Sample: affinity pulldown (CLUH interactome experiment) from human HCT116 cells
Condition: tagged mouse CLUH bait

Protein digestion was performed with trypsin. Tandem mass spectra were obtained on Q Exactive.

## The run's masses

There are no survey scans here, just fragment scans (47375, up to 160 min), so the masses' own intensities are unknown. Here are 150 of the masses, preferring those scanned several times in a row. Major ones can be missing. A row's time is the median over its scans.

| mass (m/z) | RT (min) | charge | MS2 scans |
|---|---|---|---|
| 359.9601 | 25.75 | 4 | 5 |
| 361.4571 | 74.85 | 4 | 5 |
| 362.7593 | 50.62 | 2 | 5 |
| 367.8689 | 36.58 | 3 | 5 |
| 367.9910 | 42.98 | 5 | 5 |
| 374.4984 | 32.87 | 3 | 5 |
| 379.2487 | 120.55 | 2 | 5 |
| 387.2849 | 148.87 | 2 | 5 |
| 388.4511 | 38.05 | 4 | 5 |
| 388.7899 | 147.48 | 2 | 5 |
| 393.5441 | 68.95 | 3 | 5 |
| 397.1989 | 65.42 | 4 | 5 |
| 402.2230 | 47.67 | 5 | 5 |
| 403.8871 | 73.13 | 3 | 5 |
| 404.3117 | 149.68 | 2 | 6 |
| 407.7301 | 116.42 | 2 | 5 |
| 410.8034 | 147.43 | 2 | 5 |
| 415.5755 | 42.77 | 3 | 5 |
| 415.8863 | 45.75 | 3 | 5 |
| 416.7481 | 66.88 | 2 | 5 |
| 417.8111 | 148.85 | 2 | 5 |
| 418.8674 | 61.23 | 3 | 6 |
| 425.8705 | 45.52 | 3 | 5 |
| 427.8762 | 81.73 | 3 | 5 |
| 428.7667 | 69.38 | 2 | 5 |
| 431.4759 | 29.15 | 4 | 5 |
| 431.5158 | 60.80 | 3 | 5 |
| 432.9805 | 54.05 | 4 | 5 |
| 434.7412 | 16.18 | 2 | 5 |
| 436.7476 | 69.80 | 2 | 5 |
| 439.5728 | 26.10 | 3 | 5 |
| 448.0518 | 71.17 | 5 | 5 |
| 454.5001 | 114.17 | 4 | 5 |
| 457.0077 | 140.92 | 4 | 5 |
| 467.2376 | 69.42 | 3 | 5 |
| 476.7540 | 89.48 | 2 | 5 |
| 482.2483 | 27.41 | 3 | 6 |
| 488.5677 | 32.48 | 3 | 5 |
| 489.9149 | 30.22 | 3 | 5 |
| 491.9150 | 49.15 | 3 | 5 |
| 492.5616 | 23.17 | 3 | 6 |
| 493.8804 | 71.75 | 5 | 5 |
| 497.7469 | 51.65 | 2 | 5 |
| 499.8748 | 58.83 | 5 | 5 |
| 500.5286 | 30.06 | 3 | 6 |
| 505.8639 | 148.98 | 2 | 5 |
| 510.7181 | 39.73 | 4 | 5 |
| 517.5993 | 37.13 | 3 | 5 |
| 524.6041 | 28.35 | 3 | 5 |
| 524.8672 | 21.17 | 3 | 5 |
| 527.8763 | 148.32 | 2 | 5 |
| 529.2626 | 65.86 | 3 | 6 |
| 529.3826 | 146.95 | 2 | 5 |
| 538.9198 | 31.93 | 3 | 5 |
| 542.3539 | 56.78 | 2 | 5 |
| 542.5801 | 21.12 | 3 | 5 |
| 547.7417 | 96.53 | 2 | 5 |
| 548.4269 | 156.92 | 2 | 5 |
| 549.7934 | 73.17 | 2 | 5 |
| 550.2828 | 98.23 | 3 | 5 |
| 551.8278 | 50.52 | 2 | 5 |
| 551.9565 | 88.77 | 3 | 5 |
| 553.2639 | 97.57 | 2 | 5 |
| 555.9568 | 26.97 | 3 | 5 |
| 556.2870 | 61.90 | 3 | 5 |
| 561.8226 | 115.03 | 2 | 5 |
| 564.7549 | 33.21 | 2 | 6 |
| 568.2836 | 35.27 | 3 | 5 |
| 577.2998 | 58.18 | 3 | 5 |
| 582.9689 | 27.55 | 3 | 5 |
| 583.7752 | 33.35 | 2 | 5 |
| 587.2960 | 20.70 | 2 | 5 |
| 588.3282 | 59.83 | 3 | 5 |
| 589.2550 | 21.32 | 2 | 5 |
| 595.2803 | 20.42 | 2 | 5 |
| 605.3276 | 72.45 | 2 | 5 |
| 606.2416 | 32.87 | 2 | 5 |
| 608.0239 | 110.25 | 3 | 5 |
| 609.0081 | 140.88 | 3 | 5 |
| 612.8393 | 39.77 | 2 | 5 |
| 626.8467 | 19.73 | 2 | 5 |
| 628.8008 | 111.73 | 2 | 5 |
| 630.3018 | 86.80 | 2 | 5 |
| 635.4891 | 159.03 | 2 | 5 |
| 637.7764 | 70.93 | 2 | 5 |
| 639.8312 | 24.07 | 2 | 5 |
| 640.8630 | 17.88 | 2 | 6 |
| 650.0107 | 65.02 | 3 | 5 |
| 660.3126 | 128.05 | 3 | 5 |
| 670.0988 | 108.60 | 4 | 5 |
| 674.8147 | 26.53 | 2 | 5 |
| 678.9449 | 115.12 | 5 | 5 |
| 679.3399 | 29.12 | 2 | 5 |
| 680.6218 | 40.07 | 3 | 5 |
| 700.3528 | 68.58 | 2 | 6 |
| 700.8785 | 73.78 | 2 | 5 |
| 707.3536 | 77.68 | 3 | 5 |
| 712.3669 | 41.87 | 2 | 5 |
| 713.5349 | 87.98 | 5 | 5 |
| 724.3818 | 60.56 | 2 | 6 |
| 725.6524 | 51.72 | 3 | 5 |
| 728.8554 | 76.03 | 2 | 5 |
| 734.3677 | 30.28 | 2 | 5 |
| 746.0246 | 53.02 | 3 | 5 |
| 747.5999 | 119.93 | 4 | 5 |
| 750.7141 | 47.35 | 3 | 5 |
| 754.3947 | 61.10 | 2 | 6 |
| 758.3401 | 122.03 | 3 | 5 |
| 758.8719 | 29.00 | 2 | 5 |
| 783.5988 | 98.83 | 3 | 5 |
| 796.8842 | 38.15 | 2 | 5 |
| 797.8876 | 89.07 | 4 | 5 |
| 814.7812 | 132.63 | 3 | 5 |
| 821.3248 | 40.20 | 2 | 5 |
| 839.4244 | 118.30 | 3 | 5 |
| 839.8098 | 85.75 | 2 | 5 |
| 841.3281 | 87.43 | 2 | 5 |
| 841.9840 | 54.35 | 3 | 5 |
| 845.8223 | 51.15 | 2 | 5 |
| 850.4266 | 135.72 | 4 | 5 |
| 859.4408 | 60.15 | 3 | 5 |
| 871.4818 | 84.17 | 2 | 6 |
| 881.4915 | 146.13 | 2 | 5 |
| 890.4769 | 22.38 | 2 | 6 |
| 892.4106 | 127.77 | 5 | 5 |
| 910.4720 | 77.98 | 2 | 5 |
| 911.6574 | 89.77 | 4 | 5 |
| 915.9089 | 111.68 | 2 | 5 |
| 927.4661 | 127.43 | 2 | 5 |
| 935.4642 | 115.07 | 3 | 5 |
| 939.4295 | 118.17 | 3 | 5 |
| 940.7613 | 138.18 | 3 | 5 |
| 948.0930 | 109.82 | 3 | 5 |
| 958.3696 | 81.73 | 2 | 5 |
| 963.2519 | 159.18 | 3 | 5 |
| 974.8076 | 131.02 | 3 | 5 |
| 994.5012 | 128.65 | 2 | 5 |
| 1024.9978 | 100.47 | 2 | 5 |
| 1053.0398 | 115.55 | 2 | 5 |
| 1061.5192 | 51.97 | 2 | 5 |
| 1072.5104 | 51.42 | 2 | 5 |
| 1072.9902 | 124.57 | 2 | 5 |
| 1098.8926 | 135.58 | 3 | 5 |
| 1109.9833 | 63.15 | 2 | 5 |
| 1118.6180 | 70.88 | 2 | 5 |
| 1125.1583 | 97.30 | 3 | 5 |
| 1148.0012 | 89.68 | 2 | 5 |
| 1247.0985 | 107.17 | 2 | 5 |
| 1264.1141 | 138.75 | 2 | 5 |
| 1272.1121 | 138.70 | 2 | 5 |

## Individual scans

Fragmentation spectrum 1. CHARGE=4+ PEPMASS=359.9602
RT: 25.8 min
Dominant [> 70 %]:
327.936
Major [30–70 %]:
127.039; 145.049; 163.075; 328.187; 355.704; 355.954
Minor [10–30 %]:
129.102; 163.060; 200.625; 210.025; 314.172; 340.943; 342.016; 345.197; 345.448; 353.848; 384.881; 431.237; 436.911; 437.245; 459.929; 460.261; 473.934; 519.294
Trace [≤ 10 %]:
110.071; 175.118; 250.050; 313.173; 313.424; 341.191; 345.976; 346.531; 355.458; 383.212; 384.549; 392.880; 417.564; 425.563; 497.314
Peak assignments: 497.314 -> y4 | 200.625 -> b3++ +RSR | 314.172 -> b8+++ | 519.294 -> b9++ +P | 346.531 -> b9+++ | 129.102 -> y1-H2O | 383.212 -> b3-NH3 | 355.458 -> parent-H2O++++ | 355.704 -> parent-NH3++++ | 355.954 -> parent-NH3++++ isotope
Best hit: RSRPETGRPRPK
Reliability: 90%
Not ruled out: none
Protein: Small ribosomal subunit protein eS10 (RPS10, P46783, Homo sapiens) (or a close relative)

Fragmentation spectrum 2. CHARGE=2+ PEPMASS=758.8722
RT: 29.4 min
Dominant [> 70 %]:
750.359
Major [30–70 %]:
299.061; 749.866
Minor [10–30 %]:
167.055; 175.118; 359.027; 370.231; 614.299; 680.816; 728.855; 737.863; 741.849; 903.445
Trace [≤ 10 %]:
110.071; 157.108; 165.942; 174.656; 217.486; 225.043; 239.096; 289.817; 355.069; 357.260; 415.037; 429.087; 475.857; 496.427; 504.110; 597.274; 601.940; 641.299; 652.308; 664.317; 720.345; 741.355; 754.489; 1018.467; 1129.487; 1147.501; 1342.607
Peak assignments: 175.118 -> y1 +R | 641.299 -> y6 | 903.445 -> y8 +YV | 1018.467 -> y9 +D | 1147.501 -> y10 +E | 652.308 -> y11++ +R | 370.231 -> b3 +GRR | 614.299 -> b5 +ED | 1342.607 -> b12 | 157.108 -> y1-H2O | 1129.487 -> y10-H2O | 597.274 -> b5-NH3 | 749.866 -> parent-H2O++ | 750.359 -> parent-NH3++ | 110.071 -> Imm-H
Best hit: GRREDYVGGQSHR
Reliability: 99%
Not ruled out: none
Protein: E3 ubiquitin-protein ligase RBBP6 (RBBP6, Q7Z6E9, Homo sapiens)

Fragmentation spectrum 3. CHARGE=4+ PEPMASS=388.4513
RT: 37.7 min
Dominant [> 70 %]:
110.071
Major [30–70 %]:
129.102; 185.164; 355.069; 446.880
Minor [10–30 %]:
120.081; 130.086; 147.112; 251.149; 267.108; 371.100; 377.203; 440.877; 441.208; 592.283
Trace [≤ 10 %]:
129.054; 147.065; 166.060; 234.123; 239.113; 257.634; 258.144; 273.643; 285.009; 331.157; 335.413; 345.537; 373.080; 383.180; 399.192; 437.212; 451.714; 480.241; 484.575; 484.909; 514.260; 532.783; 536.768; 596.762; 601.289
Peak assignments: 147.112 -> y1 +K | 377.203 -> y3 +TE | 514.260 -> y4 +H | 257.634 -> y4++ | 383.180 -> y6++ +NH | 451.714 -> y7++ +H | 536.768 -> y9++ +GL | 601.289 -> y10++ +E | 446.880 -> y11+++ +H | 335.413 -> y11++++ | 484.575 -> y12+++ +L | 129.102 -> y1-H2O | 130.086 -> y1-NH3 | 258.144 -> y2-H2O | 592.283 -> y10-H2O++ | 185.164 -> a2 | 239.113 -> internal HT | 251.149 -> internal LH | 267.108 -> internal HE | 437.212 -> internal LHEG | 110.071 -> Imm-H | 484.909 -> y12+++ isotope
Best hit: VLHEGLHNHHTEK
Reliability: 99%
Not ruled out: none
Protein: Ig gamma-1 chain C region secreted form (Ighg1, P01868, Mus musculus)

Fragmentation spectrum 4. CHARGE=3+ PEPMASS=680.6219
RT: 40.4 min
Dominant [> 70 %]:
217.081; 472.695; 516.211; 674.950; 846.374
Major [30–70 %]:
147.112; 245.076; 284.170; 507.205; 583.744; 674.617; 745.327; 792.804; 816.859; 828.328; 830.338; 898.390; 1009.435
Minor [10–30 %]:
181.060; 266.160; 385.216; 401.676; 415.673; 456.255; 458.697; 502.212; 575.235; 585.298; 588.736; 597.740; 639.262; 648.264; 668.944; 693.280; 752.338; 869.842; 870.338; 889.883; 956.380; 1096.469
Peak assignments: 147.112 -> y1 +K | 284.170 -> y2 +H | 385.216 -> y3 +T | 456.255 -> y4 +A | 585.298 -> y5 +E | 745.327 -> y6 +C[Carbamidomethyl] | 846.374 -> y7 +T | 1009.435 -> y8 +Y | 1096.469 -> y9 +S | 752.338 -> y12++ +RHN | 816.859 -> y13++ +E | 898.390 -> y14++ +Y | 245.076 -> b2 +DE | 693.280 -> b5 +YER | 830.338 -> b6 +H | 415.673 -> b6++ | 472.695 -> b7++ +N | 516.211 -> b8++ +S | 597.740 -> b9++ +Y | 648.264 -> b10++ +T | 792.804 -> b12++ +C[Carbamidomethyl]E | 266.160 -> y2-H2O | 889.883 -> y14-NH3++ | 507.205 -> b8-H2O++ | 588.736 -> b9-H2O++ | 639.262 -> b10-H2O++ | 869.842 -> b14-H2O++ | 870.338 -> b14-NH3++ | 217.081 -> a2 | 674.617 -> parent-H2O+++ | 674.950 -> parent-NH3+++
Best hit: DEYERHNSYTC[Carbamidomethyl]EATHK
Reliability: 99%
Not ruled out: none
Protein: IgE L chain kappa (A0A0D5ZY64, Mus musculus)

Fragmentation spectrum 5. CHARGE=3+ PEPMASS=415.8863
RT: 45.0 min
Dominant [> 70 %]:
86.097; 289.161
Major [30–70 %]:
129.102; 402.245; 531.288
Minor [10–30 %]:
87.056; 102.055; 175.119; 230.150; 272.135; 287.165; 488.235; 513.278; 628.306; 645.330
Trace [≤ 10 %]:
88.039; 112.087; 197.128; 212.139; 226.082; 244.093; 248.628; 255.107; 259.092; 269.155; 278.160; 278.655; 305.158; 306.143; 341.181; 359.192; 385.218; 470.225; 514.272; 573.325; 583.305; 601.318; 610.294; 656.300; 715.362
Peak assignments: 175.119 -> y1 +R | 289.161 -> y2 +N | 402.245 -> y3 +L | 531.288 -> y4 +E | 645.330 -> y5 +N | 230.150 -> b2 +TK | 359.192 -> b3 +E | 488.235 -> b4 +E | 601.318 -> b5 +I | 715.362 -> b6 +N | 272.135 -> y2-NH3 | 385.218 -> y3-NH3 | 513.278 -> y4-H2O | 628.306 -> y5-NH3 | 212.139 -> b2-H2O | 341.181 -> b3-H2O | 470.225 -> b4-H2O | 583.305 -> b5-H2O | 573.325 -> a5 | 226.082 -> internal NE-H2O | 244.093 -> internal NE | 259.092 -> internal EE | 86.097 -> Imm-L/I | 87.056 -> Imm-N | 102.055 -> Imm-E | 112.087 -> Imm-R-NH3
Best hit: TKEEINELNR
Reliability: 99%
Not ruled out: none
Protein: Keratin, type II cuticular Hb6 (KRT86, O43790, Homo sapiens) (or a close relative), a common contaminant

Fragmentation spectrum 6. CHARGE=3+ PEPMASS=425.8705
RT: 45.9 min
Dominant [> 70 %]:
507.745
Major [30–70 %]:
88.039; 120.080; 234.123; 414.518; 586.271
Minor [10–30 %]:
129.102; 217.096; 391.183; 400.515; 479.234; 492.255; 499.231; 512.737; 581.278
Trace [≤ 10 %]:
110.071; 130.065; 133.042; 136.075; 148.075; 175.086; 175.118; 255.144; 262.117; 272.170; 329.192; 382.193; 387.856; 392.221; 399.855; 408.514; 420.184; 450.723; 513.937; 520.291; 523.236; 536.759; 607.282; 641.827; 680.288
Peak assignments: 175.118 -> y1 +R | 272.170 -> y2 +P | 329.192 -> y3 +G | 492.255 -> y4 +Y | 607.282 -> y5 +D | 382.193 -> y6++ +R | 450.723 -> y7++ +H | 479.234 -> y8++ +G | 507.745 -> y9++ +G | 581.278 -> y10++ +F | 387.856 -> y10+++ | 262.117 -> b2 +NF | 255.144 -> y2-NH3 | 499.231 -> y9-NH3++ | 234.123 -> a2 | 88.039 -> Imm-D | 110.071 -> Imm-H | 120.080 -> Imm-F | 136.075 -> Imm-Y
Best hit: NFGGHRDYGPR
Reliability: 99%
Not ruled out: none
Protein: TATA-binding protein-associated factor 2N (TAF15, Q92804, Homo sapiens)

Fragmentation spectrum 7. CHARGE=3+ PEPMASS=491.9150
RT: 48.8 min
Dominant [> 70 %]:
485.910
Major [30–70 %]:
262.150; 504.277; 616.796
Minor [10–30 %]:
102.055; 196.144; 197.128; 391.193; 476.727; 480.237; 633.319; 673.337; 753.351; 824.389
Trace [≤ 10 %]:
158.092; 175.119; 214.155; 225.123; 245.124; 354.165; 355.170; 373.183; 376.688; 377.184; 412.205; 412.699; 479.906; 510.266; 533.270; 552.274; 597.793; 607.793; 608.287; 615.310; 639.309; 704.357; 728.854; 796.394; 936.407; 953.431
Peak assignments: 175.119 -> y1 +R | 262.150 -> y2 +S | 391.193 -> y3 +E | 504.277 -> y4 +L | 633.319 -> y5 +E | 704.357 -> y6 +A | 552.274 -> y9++ +REN | 616.796 -> y10++ +E | 673.337 -> y11++ +L | 158.092 -> y1-NH3 | 245.124 -> y2-NH3 | 373.183 -> y3-H2O | 615.310 -> y5-H2O | 607.793 -> y10-H2O++ | 608.287 -> y10-NH3++ | 225.123 -> b2-NH3 | 354.165 -> b3-NH3 | 510.266 -> b4-NH3 | 639.309 -> b5-NH3 | 753.351 -> b6-NH3 | 376.688 -> b6-H2O++ | 824.389 -> b7-NH3 | 412.205 -> b7-H2O++ | 412.699 -> b7-NH3++ | 953.431 -> b8-NH3 | 476.727 -> b8-H2O++ | 533.270 -> b9-H2O++ | 597.793 -> b10-H2O++ | 214.155 -> a2 | 485.910 -> parent-H2O+++ | 102.055 -> Imm-E
Best hit: QLERENAELESR
Reliability: 99%
Not ruled out: none

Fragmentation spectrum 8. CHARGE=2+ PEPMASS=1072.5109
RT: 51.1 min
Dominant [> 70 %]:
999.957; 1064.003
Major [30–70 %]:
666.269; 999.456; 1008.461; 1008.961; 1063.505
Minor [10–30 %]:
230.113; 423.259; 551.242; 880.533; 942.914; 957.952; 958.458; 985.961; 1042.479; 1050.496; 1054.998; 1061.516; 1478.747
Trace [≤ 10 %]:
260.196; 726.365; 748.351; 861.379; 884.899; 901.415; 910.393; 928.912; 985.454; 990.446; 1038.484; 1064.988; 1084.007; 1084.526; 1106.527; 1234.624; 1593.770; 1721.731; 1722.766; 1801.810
Peak assignments: 260.196 -> y2 +LK | 423.259 -> y3 +Y | 726.365 -> y6 +SSE | 1106.527 -> y9 +TKE[Cation:Na] | 1234.624 -> y10 +K | 1801.810 -> y15 | 901.415 -> y15++ | 957.952 -> y16++ +L | 230.113 -> b2 +TQ | 910.393 -> b8 | 1038.484 -> b9 +K | 861.379 -> b15++ | 942.914 -> b16++ +Y | 999.456 -> b17++ +L | 990.446 -> b17-H2O++ | 1063.505 -> parent-H2O++ | 1064.003 -> parent-NH3++ | 958.458 -> y16++ isotope | 999.957 -> b17++ isotope
Best hit: TQLGEDHEKTKESSEYLK with a sodium ion in place of a proton (+21.982 Da) (unlocalised)
Reliability: 40%
Not ruled out: something unlisted (60%)
Protein: Clustered mitochondria protein homolog (Cluh, Q5SW19, Mus musculus), if the peptide is right

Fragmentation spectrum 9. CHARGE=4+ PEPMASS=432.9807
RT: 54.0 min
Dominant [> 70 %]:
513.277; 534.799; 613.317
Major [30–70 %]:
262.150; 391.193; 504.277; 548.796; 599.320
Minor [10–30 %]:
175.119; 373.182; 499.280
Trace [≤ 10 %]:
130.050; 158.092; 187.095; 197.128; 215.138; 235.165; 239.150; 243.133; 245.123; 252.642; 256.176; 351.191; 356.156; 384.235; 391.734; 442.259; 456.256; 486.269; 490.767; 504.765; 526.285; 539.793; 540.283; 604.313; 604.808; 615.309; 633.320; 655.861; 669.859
Relative to scan 7, this peptide measures about 255.17 Da heavier. The peaks in common include that scan's y1, y2, y3, y4 and y5.
Peak assignments: 175.119 -> y1 +R | 262.150 -> y2 +S | 391.193 -> y3 +E | 504.277 -> y4 +L | 252.642 -> y4++ | 633.320 -> y5 +E | 256.176 -> b2 +VR | 384.235 -> b3 +Q | 391.734 -> b6++ +LER | 456.256 -> b7++ +E | 513.277 -> b8++ +N | 548.796 -> b9++ +A | 613.317 -> b10++ +E | 669.859 -> b11++ +L | 158.092 -> y1-NH3 | 245.123 -> y2-NH3 | 373.182 -> y3-H2O | 187.095 -> y3-H2O++ | 486.269 -> y4-H2O | 615.309 -> y5-H2O | 239.150 -> b2-NH3 | 504.765 -> b8-NH3++ | 539.793 -> b9-H2O++ | 540.283 -> b9-NH3++ | 604.313 -> b10-H2O++ | 604.808 -> b10-NH3++ | 215.138 -> internal LE-CO | 243.133 -> internal LE
Best hit: VRQLERENAELESR
Reliability: 99%
Not ruled out: none

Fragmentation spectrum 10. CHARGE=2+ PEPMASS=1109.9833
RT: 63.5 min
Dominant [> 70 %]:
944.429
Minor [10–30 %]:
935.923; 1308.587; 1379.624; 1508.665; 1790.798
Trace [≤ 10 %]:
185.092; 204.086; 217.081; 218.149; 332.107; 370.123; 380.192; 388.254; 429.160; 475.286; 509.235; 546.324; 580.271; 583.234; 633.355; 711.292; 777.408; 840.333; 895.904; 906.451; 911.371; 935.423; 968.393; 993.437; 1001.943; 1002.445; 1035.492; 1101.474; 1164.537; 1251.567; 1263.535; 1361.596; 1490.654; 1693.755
Peak assignments: 218.149 -> y2 +AK | 388.254 -> y4 +GL | 475.286 -> y5 +S | 546.324 -> y6 +A | 633.355 -> y7 +S | 777.408 -> y9 +GS | 906.451 -> y10 +E | 1035.492 -> y11 +E | 1164.537 -> y12 +E | 1251.567 -> y13 +S | 1308.587 -> y14 +G | 1379.624 -> y15 +A | 1508.665 -> y16 +E | 1693.755 -> y18 +GQ | 1790.798 -> y19 +P | 895.904 -> y19++ | 944.429 -> y20++ +P | 1001.943 -> y21++ +D | 217.081 -> b2 +SE | 332.107 -> b3 +D | 429.160 -> b4 +P | 583.234 -> b6 +PG | 711.292 -> b7 +Q | 840.333 -> b8 +E | 911.371 -> b9 +A | 968.393 -> b10 +G | 1490.654 -> y16-H2O | 935.423 -> y20-H2O++ | 935.923 -> y20-NH3++ | 993.437 -> y21-NH3++ | 1101.474 -> parent-NH3++ | 380.192 -> internal PPGQ | 509.235 -> internal PPGQE | 580.271 -> internal PPGQEA | 1002.445 -> y21++ isotope
Best hit: SEDPPGQEAGSEEEGSSASGLAK
Reliability: 99%
Not ruled out: none
Protein: Clustered mitochondria protein homolog (CLUH, O75153, Homo sapiens)

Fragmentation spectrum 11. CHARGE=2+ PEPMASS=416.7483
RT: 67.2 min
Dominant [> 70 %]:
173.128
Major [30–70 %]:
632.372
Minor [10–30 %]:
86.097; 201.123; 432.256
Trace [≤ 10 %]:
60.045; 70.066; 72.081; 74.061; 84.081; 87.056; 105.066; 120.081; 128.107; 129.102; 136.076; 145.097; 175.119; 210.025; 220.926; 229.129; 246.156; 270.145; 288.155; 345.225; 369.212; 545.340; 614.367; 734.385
Peak assignments: 175.119 -> y1 +R | 246.156 -> y2 +A | 345.225 -> y3 +V | 432.256 -> y4 +S | 545.340 -> y5 +I | 632.372 -> y6 +S | 201.123 -> b2 +SI | 288.155 -> b3 +S | 229.129 -> y2-NH3 | 614.367 -> y6-H2O | 270.145 -> b3-H2O | 60.045 -> a1 | 173.128 -> a2 | 72.081 -> Imm-V | 86.097 -> Imm-L/I
Best hit: SISISVAR
Reliability: 99%
Not ruled out: none
Protein: Keratin, type II cytoskeletal 1 (KRT1, P04264, Homo sapiens) (or a close relative), a common contaminant

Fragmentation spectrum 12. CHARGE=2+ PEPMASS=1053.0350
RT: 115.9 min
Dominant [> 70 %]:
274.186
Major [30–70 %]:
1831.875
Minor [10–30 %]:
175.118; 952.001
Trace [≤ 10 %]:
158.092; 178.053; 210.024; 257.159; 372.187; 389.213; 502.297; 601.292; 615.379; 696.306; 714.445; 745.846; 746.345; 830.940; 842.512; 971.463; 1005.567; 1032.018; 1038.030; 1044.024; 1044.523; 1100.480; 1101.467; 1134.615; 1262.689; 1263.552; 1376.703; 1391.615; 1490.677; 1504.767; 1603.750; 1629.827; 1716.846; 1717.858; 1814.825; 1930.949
Peak assignments: 175.118 -> y1 +R | 274.186 -> y2 +V | 389.213 -> y3 +D | 502.297 -> y4 +L | 615.379 -> y5 +L | 714.445 -> y6 +V | 842.512 -> y7 +Q | 1005.567 -> y8 +Y | 1134.615 -> y9 +E | 1376.703 -> y11 +NQ | 1504.767 -> y12 +Q | 830.940 -> y13++ +R | 952.001 -> y15++ +LE | 601.292 -> b5 | 971.463 -> b8 +QNQ | 1100.480 -> b9 +E | 1263.552 -> b10 +Y | 1391.615 -> b11 +Q | 696.306 -> b11++ | 1490.677 -> b12 +V | 745.846 -> b12++ | 1603.750 -> b13 +L | 1716.846 -> b14 +L | 1831.875 -> b15 +D | 1930.949 -> b16 +V | 158.092 -> y1-NH3 | 257.159 -> y2-NH3 | 372.187 -> y3-NH3 | 1044.024 -> parent-H2O++ | 1044.523 -> parent-NH3++ | 746.345 -> b12++ isotope | 1717.858 -> b14 isotope
Best hit: SDLERQNQEYQVLLDVR
Reliability: 99%
Not ruled out: none
Protein: Keratin, type I cuticular Ha1 (KRT31, Q15323, Homo sapiens) (or a close relative), a common contaminant

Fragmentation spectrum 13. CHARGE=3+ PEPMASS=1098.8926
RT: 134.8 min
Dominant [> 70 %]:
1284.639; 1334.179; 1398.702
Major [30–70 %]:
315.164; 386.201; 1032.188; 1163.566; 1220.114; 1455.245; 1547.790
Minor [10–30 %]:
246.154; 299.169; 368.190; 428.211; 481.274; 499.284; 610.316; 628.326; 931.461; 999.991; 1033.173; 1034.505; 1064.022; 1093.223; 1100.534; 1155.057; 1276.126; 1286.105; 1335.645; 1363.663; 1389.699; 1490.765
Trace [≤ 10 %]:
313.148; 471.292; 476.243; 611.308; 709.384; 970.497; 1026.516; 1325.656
Peak assignments: 246.154 -> y2 +AR | 476.243 -> y4 +TE | 1034.505 -> y9 | 1163.566 -> y10 +E | 1363.663 -> y12 +SL | 931.461 -> y16++ | 999.991 -> y17++ +H | 1064.022 -> y18++ +Q | 1220.114 -> y21++ +LQA | 1284.639 -> y22++ +E | 1334.179 -> y23++ +V | 1398.702 -> y24++ +E | 1455.245 -> y25++ +L | 1490.765 -> y26++ +A | 315.164 -> b3 +TVN | 386.201 -> b4 +A | 499.284 -> b5 +L | 628.326 -> b6 +E | 1547.790 -> b14 | 1155.057 -> y20-NH3++ | 1276.126 -> y22-NH3++ | 1325.656 -> y23-NH3++ | 1389.699 -> y24-H2O++ | 368.190 -> b4-H2O | 481.274 -> b5-H2O | 610.316 -> b6-H2O | 611.308 -> b6-NH3 | 709.384 -> b7-H2O | 471.292 -> a5 | 1093.223 -> parent-NH3+++ | 299.169 -> internal NAL | 428.211 -> internal NALE
Best hit: TVNALEVELQAQHNLRDSLENTLTETEAR
Reliability: 99%
Not ruled out: none

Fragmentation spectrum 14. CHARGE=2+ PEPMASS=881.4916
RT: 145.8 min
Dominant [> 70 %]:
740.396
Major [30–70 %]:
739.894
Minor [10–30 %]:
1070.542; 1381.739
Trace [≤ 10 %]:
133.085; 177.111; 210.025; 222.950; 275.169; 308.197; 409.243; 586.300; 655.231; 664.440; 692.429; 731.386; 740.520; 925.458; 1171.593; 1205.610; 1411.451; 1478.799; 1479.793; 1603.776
Peak assignments: 275.169 -> y2 +QK | 1070.542 -> y9 | 1171.593 -> y10 +T | 586.300 -> y10++ | 1381.739 -> y12 +PL | 1478.799 -> y13 +P | 739.894 -> y13++ | 692.429 -> b7 | 731.386 -> y13-NH3++ | 664.440 -> a7 | 308.197 -> internal LPP | 409.243 -> internal PPLT | 740.396 -> y13++ isotope | 1479.793 -> y13 isotope
Best hit: LGLPPLTPEQQEALQK
Reliability: 90%
Not ruled out: none
Protein: Poly(U)-binding-splicing factor PUF60 (PUF60, Q9UHX1, Homo sapiens)

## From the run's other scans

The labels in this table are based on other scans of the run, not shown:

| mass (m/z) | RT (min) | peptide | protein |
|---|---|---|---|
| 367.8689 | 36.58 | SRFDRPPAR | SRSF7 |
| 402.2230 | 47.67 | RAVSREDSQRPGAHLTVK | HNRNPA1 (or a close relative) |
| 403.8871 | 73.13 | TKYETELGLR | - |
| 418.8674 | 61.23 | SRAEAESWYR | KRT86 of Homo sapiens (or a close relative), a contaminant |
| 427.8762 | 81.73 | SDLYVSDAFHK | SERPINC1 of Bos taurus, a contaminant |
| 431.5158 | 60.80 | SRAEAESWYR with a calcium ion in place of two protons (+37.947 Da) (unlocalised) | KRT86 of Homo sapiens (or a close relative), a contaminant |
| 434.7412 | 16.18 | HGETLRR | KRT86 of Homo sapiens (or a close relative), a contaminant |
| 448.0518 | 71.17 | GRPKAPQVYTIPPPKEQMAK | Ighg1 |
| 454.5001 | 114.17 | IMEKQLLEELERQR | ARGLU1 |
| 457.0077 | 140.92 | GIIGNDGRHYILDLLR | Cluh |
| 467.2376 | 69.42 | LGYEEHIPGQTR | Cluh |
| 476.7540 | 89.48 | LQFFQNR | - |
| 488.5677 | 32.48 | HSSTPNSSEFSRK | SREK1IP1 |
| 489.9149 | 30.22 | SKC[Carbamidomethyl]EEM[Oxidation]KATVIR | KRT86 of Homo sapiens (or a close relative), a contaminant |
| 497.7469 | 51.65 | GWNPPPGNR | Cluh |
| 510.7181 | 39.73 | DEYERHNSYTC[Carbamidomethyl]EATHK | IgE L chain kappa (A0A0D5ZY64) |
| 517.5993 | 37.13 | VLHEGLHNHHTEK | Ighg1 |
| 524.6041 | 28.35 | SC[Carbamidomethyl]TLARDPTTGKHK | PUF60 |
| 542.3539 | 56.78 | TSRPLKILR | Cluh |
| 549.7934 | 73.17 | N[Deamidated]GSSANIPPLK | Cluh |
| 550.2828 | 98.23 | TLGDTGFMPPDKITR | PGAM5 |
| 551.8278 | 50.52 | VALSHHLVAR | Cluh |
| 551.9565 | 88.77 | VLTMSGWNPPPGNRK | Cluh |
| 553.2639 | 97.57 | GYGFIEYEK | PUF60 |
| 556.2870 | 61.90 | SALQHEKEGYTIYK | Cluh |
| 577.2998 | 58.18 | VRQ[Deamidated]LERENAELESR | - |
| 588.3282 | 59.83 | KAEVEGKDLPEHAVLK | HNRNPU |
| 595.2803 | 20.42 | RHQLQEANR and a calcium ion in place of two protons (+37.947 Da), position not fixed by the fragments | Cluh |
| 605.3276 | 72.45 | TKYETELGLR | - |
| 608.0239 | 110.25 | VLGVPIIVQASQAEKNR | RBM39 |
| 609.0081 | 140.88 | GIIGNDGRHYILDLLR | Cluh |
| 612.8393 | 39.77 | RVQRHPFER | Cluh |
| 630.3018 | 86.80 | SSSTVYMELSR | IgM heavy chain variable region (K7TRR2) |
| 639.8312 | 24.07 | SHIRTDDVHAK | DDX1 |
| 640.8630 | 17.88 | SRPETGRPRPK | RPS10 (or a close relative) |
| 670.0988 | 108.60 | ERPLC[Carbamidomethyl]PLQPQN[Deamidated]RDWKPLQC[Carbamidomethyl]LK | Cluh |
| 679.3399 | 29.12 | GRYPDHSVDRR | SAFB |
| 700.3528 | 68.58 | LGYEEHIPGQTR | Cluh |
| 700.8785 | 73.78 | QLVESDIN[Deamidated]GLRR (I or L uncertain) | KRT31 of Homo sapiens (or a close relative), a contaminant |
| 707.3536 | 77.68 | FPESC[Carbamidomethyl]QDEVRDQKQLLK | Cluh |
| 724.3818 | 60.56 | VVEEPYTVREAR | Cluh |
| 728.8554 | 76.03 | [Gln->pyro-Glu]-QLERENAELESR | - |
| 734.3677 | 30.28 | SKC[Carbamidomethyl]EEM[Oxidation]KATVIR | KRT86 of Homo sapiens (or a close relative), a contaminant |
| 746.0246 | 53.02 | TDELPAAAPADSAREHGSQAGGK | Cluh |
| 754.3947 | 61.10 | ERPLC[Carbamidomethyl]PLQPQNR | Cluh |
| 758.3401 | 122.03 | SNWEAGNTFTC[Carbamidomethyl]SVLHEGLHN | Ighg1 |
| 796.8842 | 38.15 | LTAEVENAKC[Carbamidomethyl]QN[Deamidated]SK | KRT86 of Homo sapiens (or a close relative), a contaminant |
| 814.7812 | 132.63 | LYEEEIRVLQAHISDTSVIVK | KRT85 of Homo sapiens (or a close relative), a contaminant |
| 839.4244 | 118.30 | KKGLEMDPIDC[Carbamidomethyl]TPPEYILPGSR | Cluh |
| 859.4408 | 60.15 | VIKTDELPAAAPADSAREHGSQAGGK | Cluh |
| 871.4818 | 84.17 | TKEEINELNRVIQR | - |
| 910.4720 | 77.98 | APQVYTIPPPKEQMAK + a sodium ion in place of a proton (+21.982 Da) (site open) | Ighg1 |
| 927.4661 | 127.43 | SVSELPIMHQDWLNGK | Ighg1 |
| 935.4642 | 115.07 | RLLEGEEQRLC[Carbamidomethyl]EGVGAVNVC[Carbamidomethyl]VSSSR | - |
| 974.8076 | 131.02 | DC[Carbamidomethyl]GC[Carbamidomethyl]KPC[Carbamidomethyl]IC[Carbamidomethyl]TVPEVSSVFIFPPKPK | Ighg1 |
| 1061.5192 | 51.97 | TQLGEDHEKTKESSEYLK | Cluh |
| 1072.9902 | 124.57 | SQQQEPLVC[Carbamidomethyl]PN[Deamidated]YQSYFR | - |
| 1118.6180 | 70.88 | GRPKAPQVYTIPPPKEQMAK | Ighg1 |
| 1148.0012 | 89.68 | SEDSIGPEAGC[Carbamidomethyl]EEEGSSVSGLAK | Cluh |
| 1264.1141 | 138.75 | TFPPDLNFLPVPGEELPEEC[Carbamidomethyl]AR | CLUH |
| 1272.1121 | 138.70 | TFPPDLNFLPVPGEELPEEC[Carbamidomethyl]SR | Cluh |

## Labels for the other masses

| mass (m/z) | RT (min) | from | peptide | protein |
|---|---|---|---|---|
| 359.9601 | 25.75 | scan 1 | RSRPETGRPRPK | RPS10 (or a close relative) |
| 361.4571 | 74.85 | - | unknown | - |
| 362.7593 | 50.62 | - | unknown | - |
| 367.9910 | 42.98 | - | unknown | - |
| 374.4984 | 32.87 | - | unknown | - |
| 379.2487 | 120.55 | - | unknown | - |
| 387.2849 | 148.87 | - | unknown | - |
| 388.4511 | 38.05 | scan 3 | VLHEGLHNHHTEK | Ighg1 |
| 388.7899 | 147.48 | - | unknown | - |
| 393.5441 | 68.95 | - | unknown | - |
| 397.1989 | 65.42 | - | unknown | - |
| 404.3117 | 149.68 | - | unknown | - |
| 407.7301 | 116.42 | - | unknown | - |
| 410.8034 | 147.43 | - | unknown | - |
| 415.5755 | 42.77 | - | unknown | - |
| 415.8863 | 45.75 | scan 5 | TKEEINELNR | KRT86 of Homo sapiens (or a close relative), a contaminant |
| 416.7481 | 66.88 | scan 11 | SISISVAR | KRT1 of Homo sapiens (or a close relative), a contaminant |
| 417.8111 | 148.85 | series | likely a PEG-type polymer or detergent, one of a series 44.026 Da apart in neutral mass | - |
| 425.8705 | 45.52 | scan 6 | NFGGHRDYGPR | TAF15 |
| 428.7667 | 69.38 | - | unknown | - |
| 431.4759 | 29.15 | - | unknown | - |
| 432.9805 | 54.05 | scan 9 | VRQLERENAELESR | - |
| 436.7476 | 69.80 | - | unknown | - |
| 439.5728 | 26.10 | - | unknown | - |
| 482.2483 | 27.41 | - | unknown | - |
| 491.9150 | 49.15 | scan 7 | QLERENAELESR | - |
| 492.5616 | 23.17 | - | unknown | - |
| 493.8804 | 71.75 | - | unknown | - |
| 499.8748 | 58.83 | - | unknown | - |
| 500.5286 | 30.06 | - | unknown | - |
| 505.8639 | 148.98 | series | likely a PEG-type polymer or detergent, one of a series 44.026 Da apart in neutral mass | - |
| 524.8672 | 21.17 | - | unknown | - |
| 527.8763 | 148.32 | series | likely a PEG-type polymer or detergent, one of a series 44.026 Da apart in neutral mass | - |
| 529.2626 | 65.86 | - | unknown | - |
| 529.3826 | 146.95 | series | likely a PEG-type polymer or detergent, one of a series 44.026 Da apart in neutral mass | - |
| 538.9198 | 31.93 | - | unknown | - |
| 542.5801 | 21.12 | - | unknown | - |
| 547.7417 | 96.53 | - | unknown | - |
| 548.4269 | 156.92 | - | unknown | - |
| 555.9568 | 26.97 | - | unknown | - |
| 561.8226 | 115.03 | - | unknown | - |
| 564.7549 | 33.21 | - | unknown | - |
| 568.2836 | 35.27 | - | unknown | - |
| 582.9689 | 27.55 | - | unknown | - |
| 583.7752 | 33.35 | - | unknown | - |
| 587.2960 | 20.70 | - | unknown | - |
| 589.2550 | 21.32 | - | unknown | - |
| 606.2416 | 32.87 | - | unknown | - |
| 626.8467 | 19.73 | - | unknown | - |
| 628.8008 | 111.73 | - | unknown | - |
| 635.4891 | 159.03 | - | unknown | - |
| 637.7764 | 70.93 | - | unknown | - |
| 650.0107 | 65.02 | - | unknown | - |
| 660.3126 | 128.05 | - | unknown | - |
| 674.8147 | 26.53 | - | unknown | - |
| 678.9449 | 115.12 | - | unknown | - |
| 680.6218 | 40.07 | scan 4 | DEYERHNSYTC[Carbamidomethyl]EATHK | IgE L chain kappa (A0A0D5ZY64) |
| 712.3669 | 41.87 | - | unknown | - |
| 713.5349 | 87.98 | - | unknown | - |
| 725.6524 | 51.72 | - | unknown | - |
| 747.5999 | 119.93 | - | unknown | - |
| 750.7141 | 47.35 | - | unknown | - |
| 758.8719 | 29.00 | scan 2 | GRREDYVGGQSHR | RBBP6 |
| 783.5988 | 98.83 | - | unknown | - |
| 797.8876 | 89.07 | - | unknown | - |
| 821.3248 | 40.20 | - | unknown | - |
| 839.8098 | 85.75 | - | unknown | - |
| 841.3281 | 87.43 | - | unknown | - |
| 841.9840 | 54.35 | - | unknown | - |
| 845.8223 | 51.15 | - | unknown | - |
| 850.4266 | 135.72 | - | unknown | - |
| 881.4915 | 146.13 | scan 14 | LGLPPLTPEQQEALQK | PUF60 |
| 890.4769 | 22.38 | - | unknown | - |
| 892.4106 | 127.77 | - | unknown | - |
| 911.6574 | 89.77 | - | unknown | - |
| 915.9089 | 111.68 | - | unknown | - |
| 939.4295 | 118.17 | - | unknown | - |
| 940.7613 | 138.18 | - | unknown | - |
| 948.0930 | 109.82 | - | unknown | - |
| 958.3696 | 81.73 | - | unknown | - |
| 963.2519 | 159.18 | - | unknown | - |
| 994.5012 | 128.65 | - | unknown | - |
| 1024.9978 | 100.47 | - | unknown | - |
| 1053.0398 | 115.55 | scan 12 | SDLERQNQEYQVLLDVR | KRT31 of Homo sapiens (or a close relative), a contaminant |
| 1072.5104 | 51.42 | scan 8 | TQLGEDHEKTKESSEYLK with a sodium ion in place of a proton (+21.982 Da) (unlocalised) (only a guess) | Cluh, if the peptide is right |
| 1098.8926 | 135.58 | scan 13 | TVNALEVELQAQHNLRDSLENTLTETEAR | - |
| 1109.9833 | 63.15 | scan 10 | SEDPPGQEAGSEEEGSSASGLAK | CLUH |
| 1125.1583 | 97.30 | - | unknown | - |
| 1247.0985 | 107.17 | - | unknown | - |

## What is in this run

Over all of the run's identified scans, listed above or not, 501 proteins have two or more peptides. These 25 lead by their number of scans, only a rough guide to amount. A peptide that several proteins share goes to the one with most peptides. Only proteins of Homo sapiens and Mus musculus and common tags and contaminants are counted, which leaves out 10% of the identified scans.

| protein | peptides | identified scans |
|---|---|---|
| Clustered mitochondria protein homolog (Cluh, Q5SW19, Mus musculus) | 231 | 2414 |
| Ig gamma-1 chain C region secreted form (Ighg1, P01868, Mus musculus) | 66 | 1089 |
| IgE L chain kappa (A0A0D5ZY64, Mus musculus) | 56 | 552 |
| Keratin, type II cuticular Hb6 (KRT86, O43790, Homo sapiens) (or a close relative), a common contaminant | 63 | 422 |
| Poly(U)-binding-splicing factor PUF60 (PUF60, Q9UHX1, Homo sapiens) | 61 | 407 |
| Keratin, type I cuticular Ha1 (KRT31, Q15323, Homo sapiens), a common contaminant | 44 | 286 |
| Keratin, type II cuticular Hb5 (KRT85, P78386, Homo sapiens), a common contaminant | 30 | 226 |
| IgM heavy chain variable region (K7TRR2, Mus musculus) | 13 | 201 |
| Clustered mitochondria protein homolog (CLUH, O75153, Homo sapiens) | 32 | 187 |
| Serine/arginine-rich splicing factor 11 (SRSF11, Q05519, Homo sapiens) | 27 | 176 |
| Arginine and glutamate-rich protein 1 (ARGLU1, Q9NWB6, Homo sapiens) | 38 | 173 |
| E3 ubiquitin-protein ligase RBBP6 (RBBP6, Q7Z6E9, Homo sapiens) | 56 | 156 |
| Probable ATP-dependent RNA helicase DDX46 (DDX46, Q7L014, Homo sapiens) | 60 | 152 |
| Serine/arginine repetitive matrix protein 2 (SRRM2, Q9UQ35, Homo sapiens) | 60 | 138 |
| Keratin, type II cytoskeletal 1 (KRT1, P04264, Homo sapiens), a common contaminant | 46 | 117 |
| Heterogeneous nuclear ribonucleoproteins A2/B1 (HNRNPA2B1, P22626, Homo sapiens) | 24 | 109 |
| Sperm-associated antigen 5 (SPAG5, Q96R06, Homo sapiens) | 55 | 106 |
| Keratin, type I cytoskeletal 10 (KRT10, P13645, Homo sapiens), a common contaminant | 37 | 101 |
| Heat shock cognate 71 kDa protein (HSPA8, P11142, Homo sapiens) | 39 | 100 |
| Keratin, type II cytoskeletal 2 epidermal (KRT2, P35908, Homo sapiens), a common contaminant | 37 | 94 |
| RNA-binding protein 25 (RBM25, P49756, Homo sapiens) | 34 | 94 |
| Probable ATP-dependent RNA helicase DDX41 (DDX41, Q9UJV9, Homo sapiens) | 43 | 92 |
| Trypsin (P00761, Sus scrofa), a common contaminant | 16 | 91 |
| Polyadenylate-binding protein 1 (PABPC1, P11940, Homo sapiens) | 37 | 90 |
| Clustered mitochondria protein homolog (Cluh, A0A0R4J140, Mus musculus) | 12 | 87 |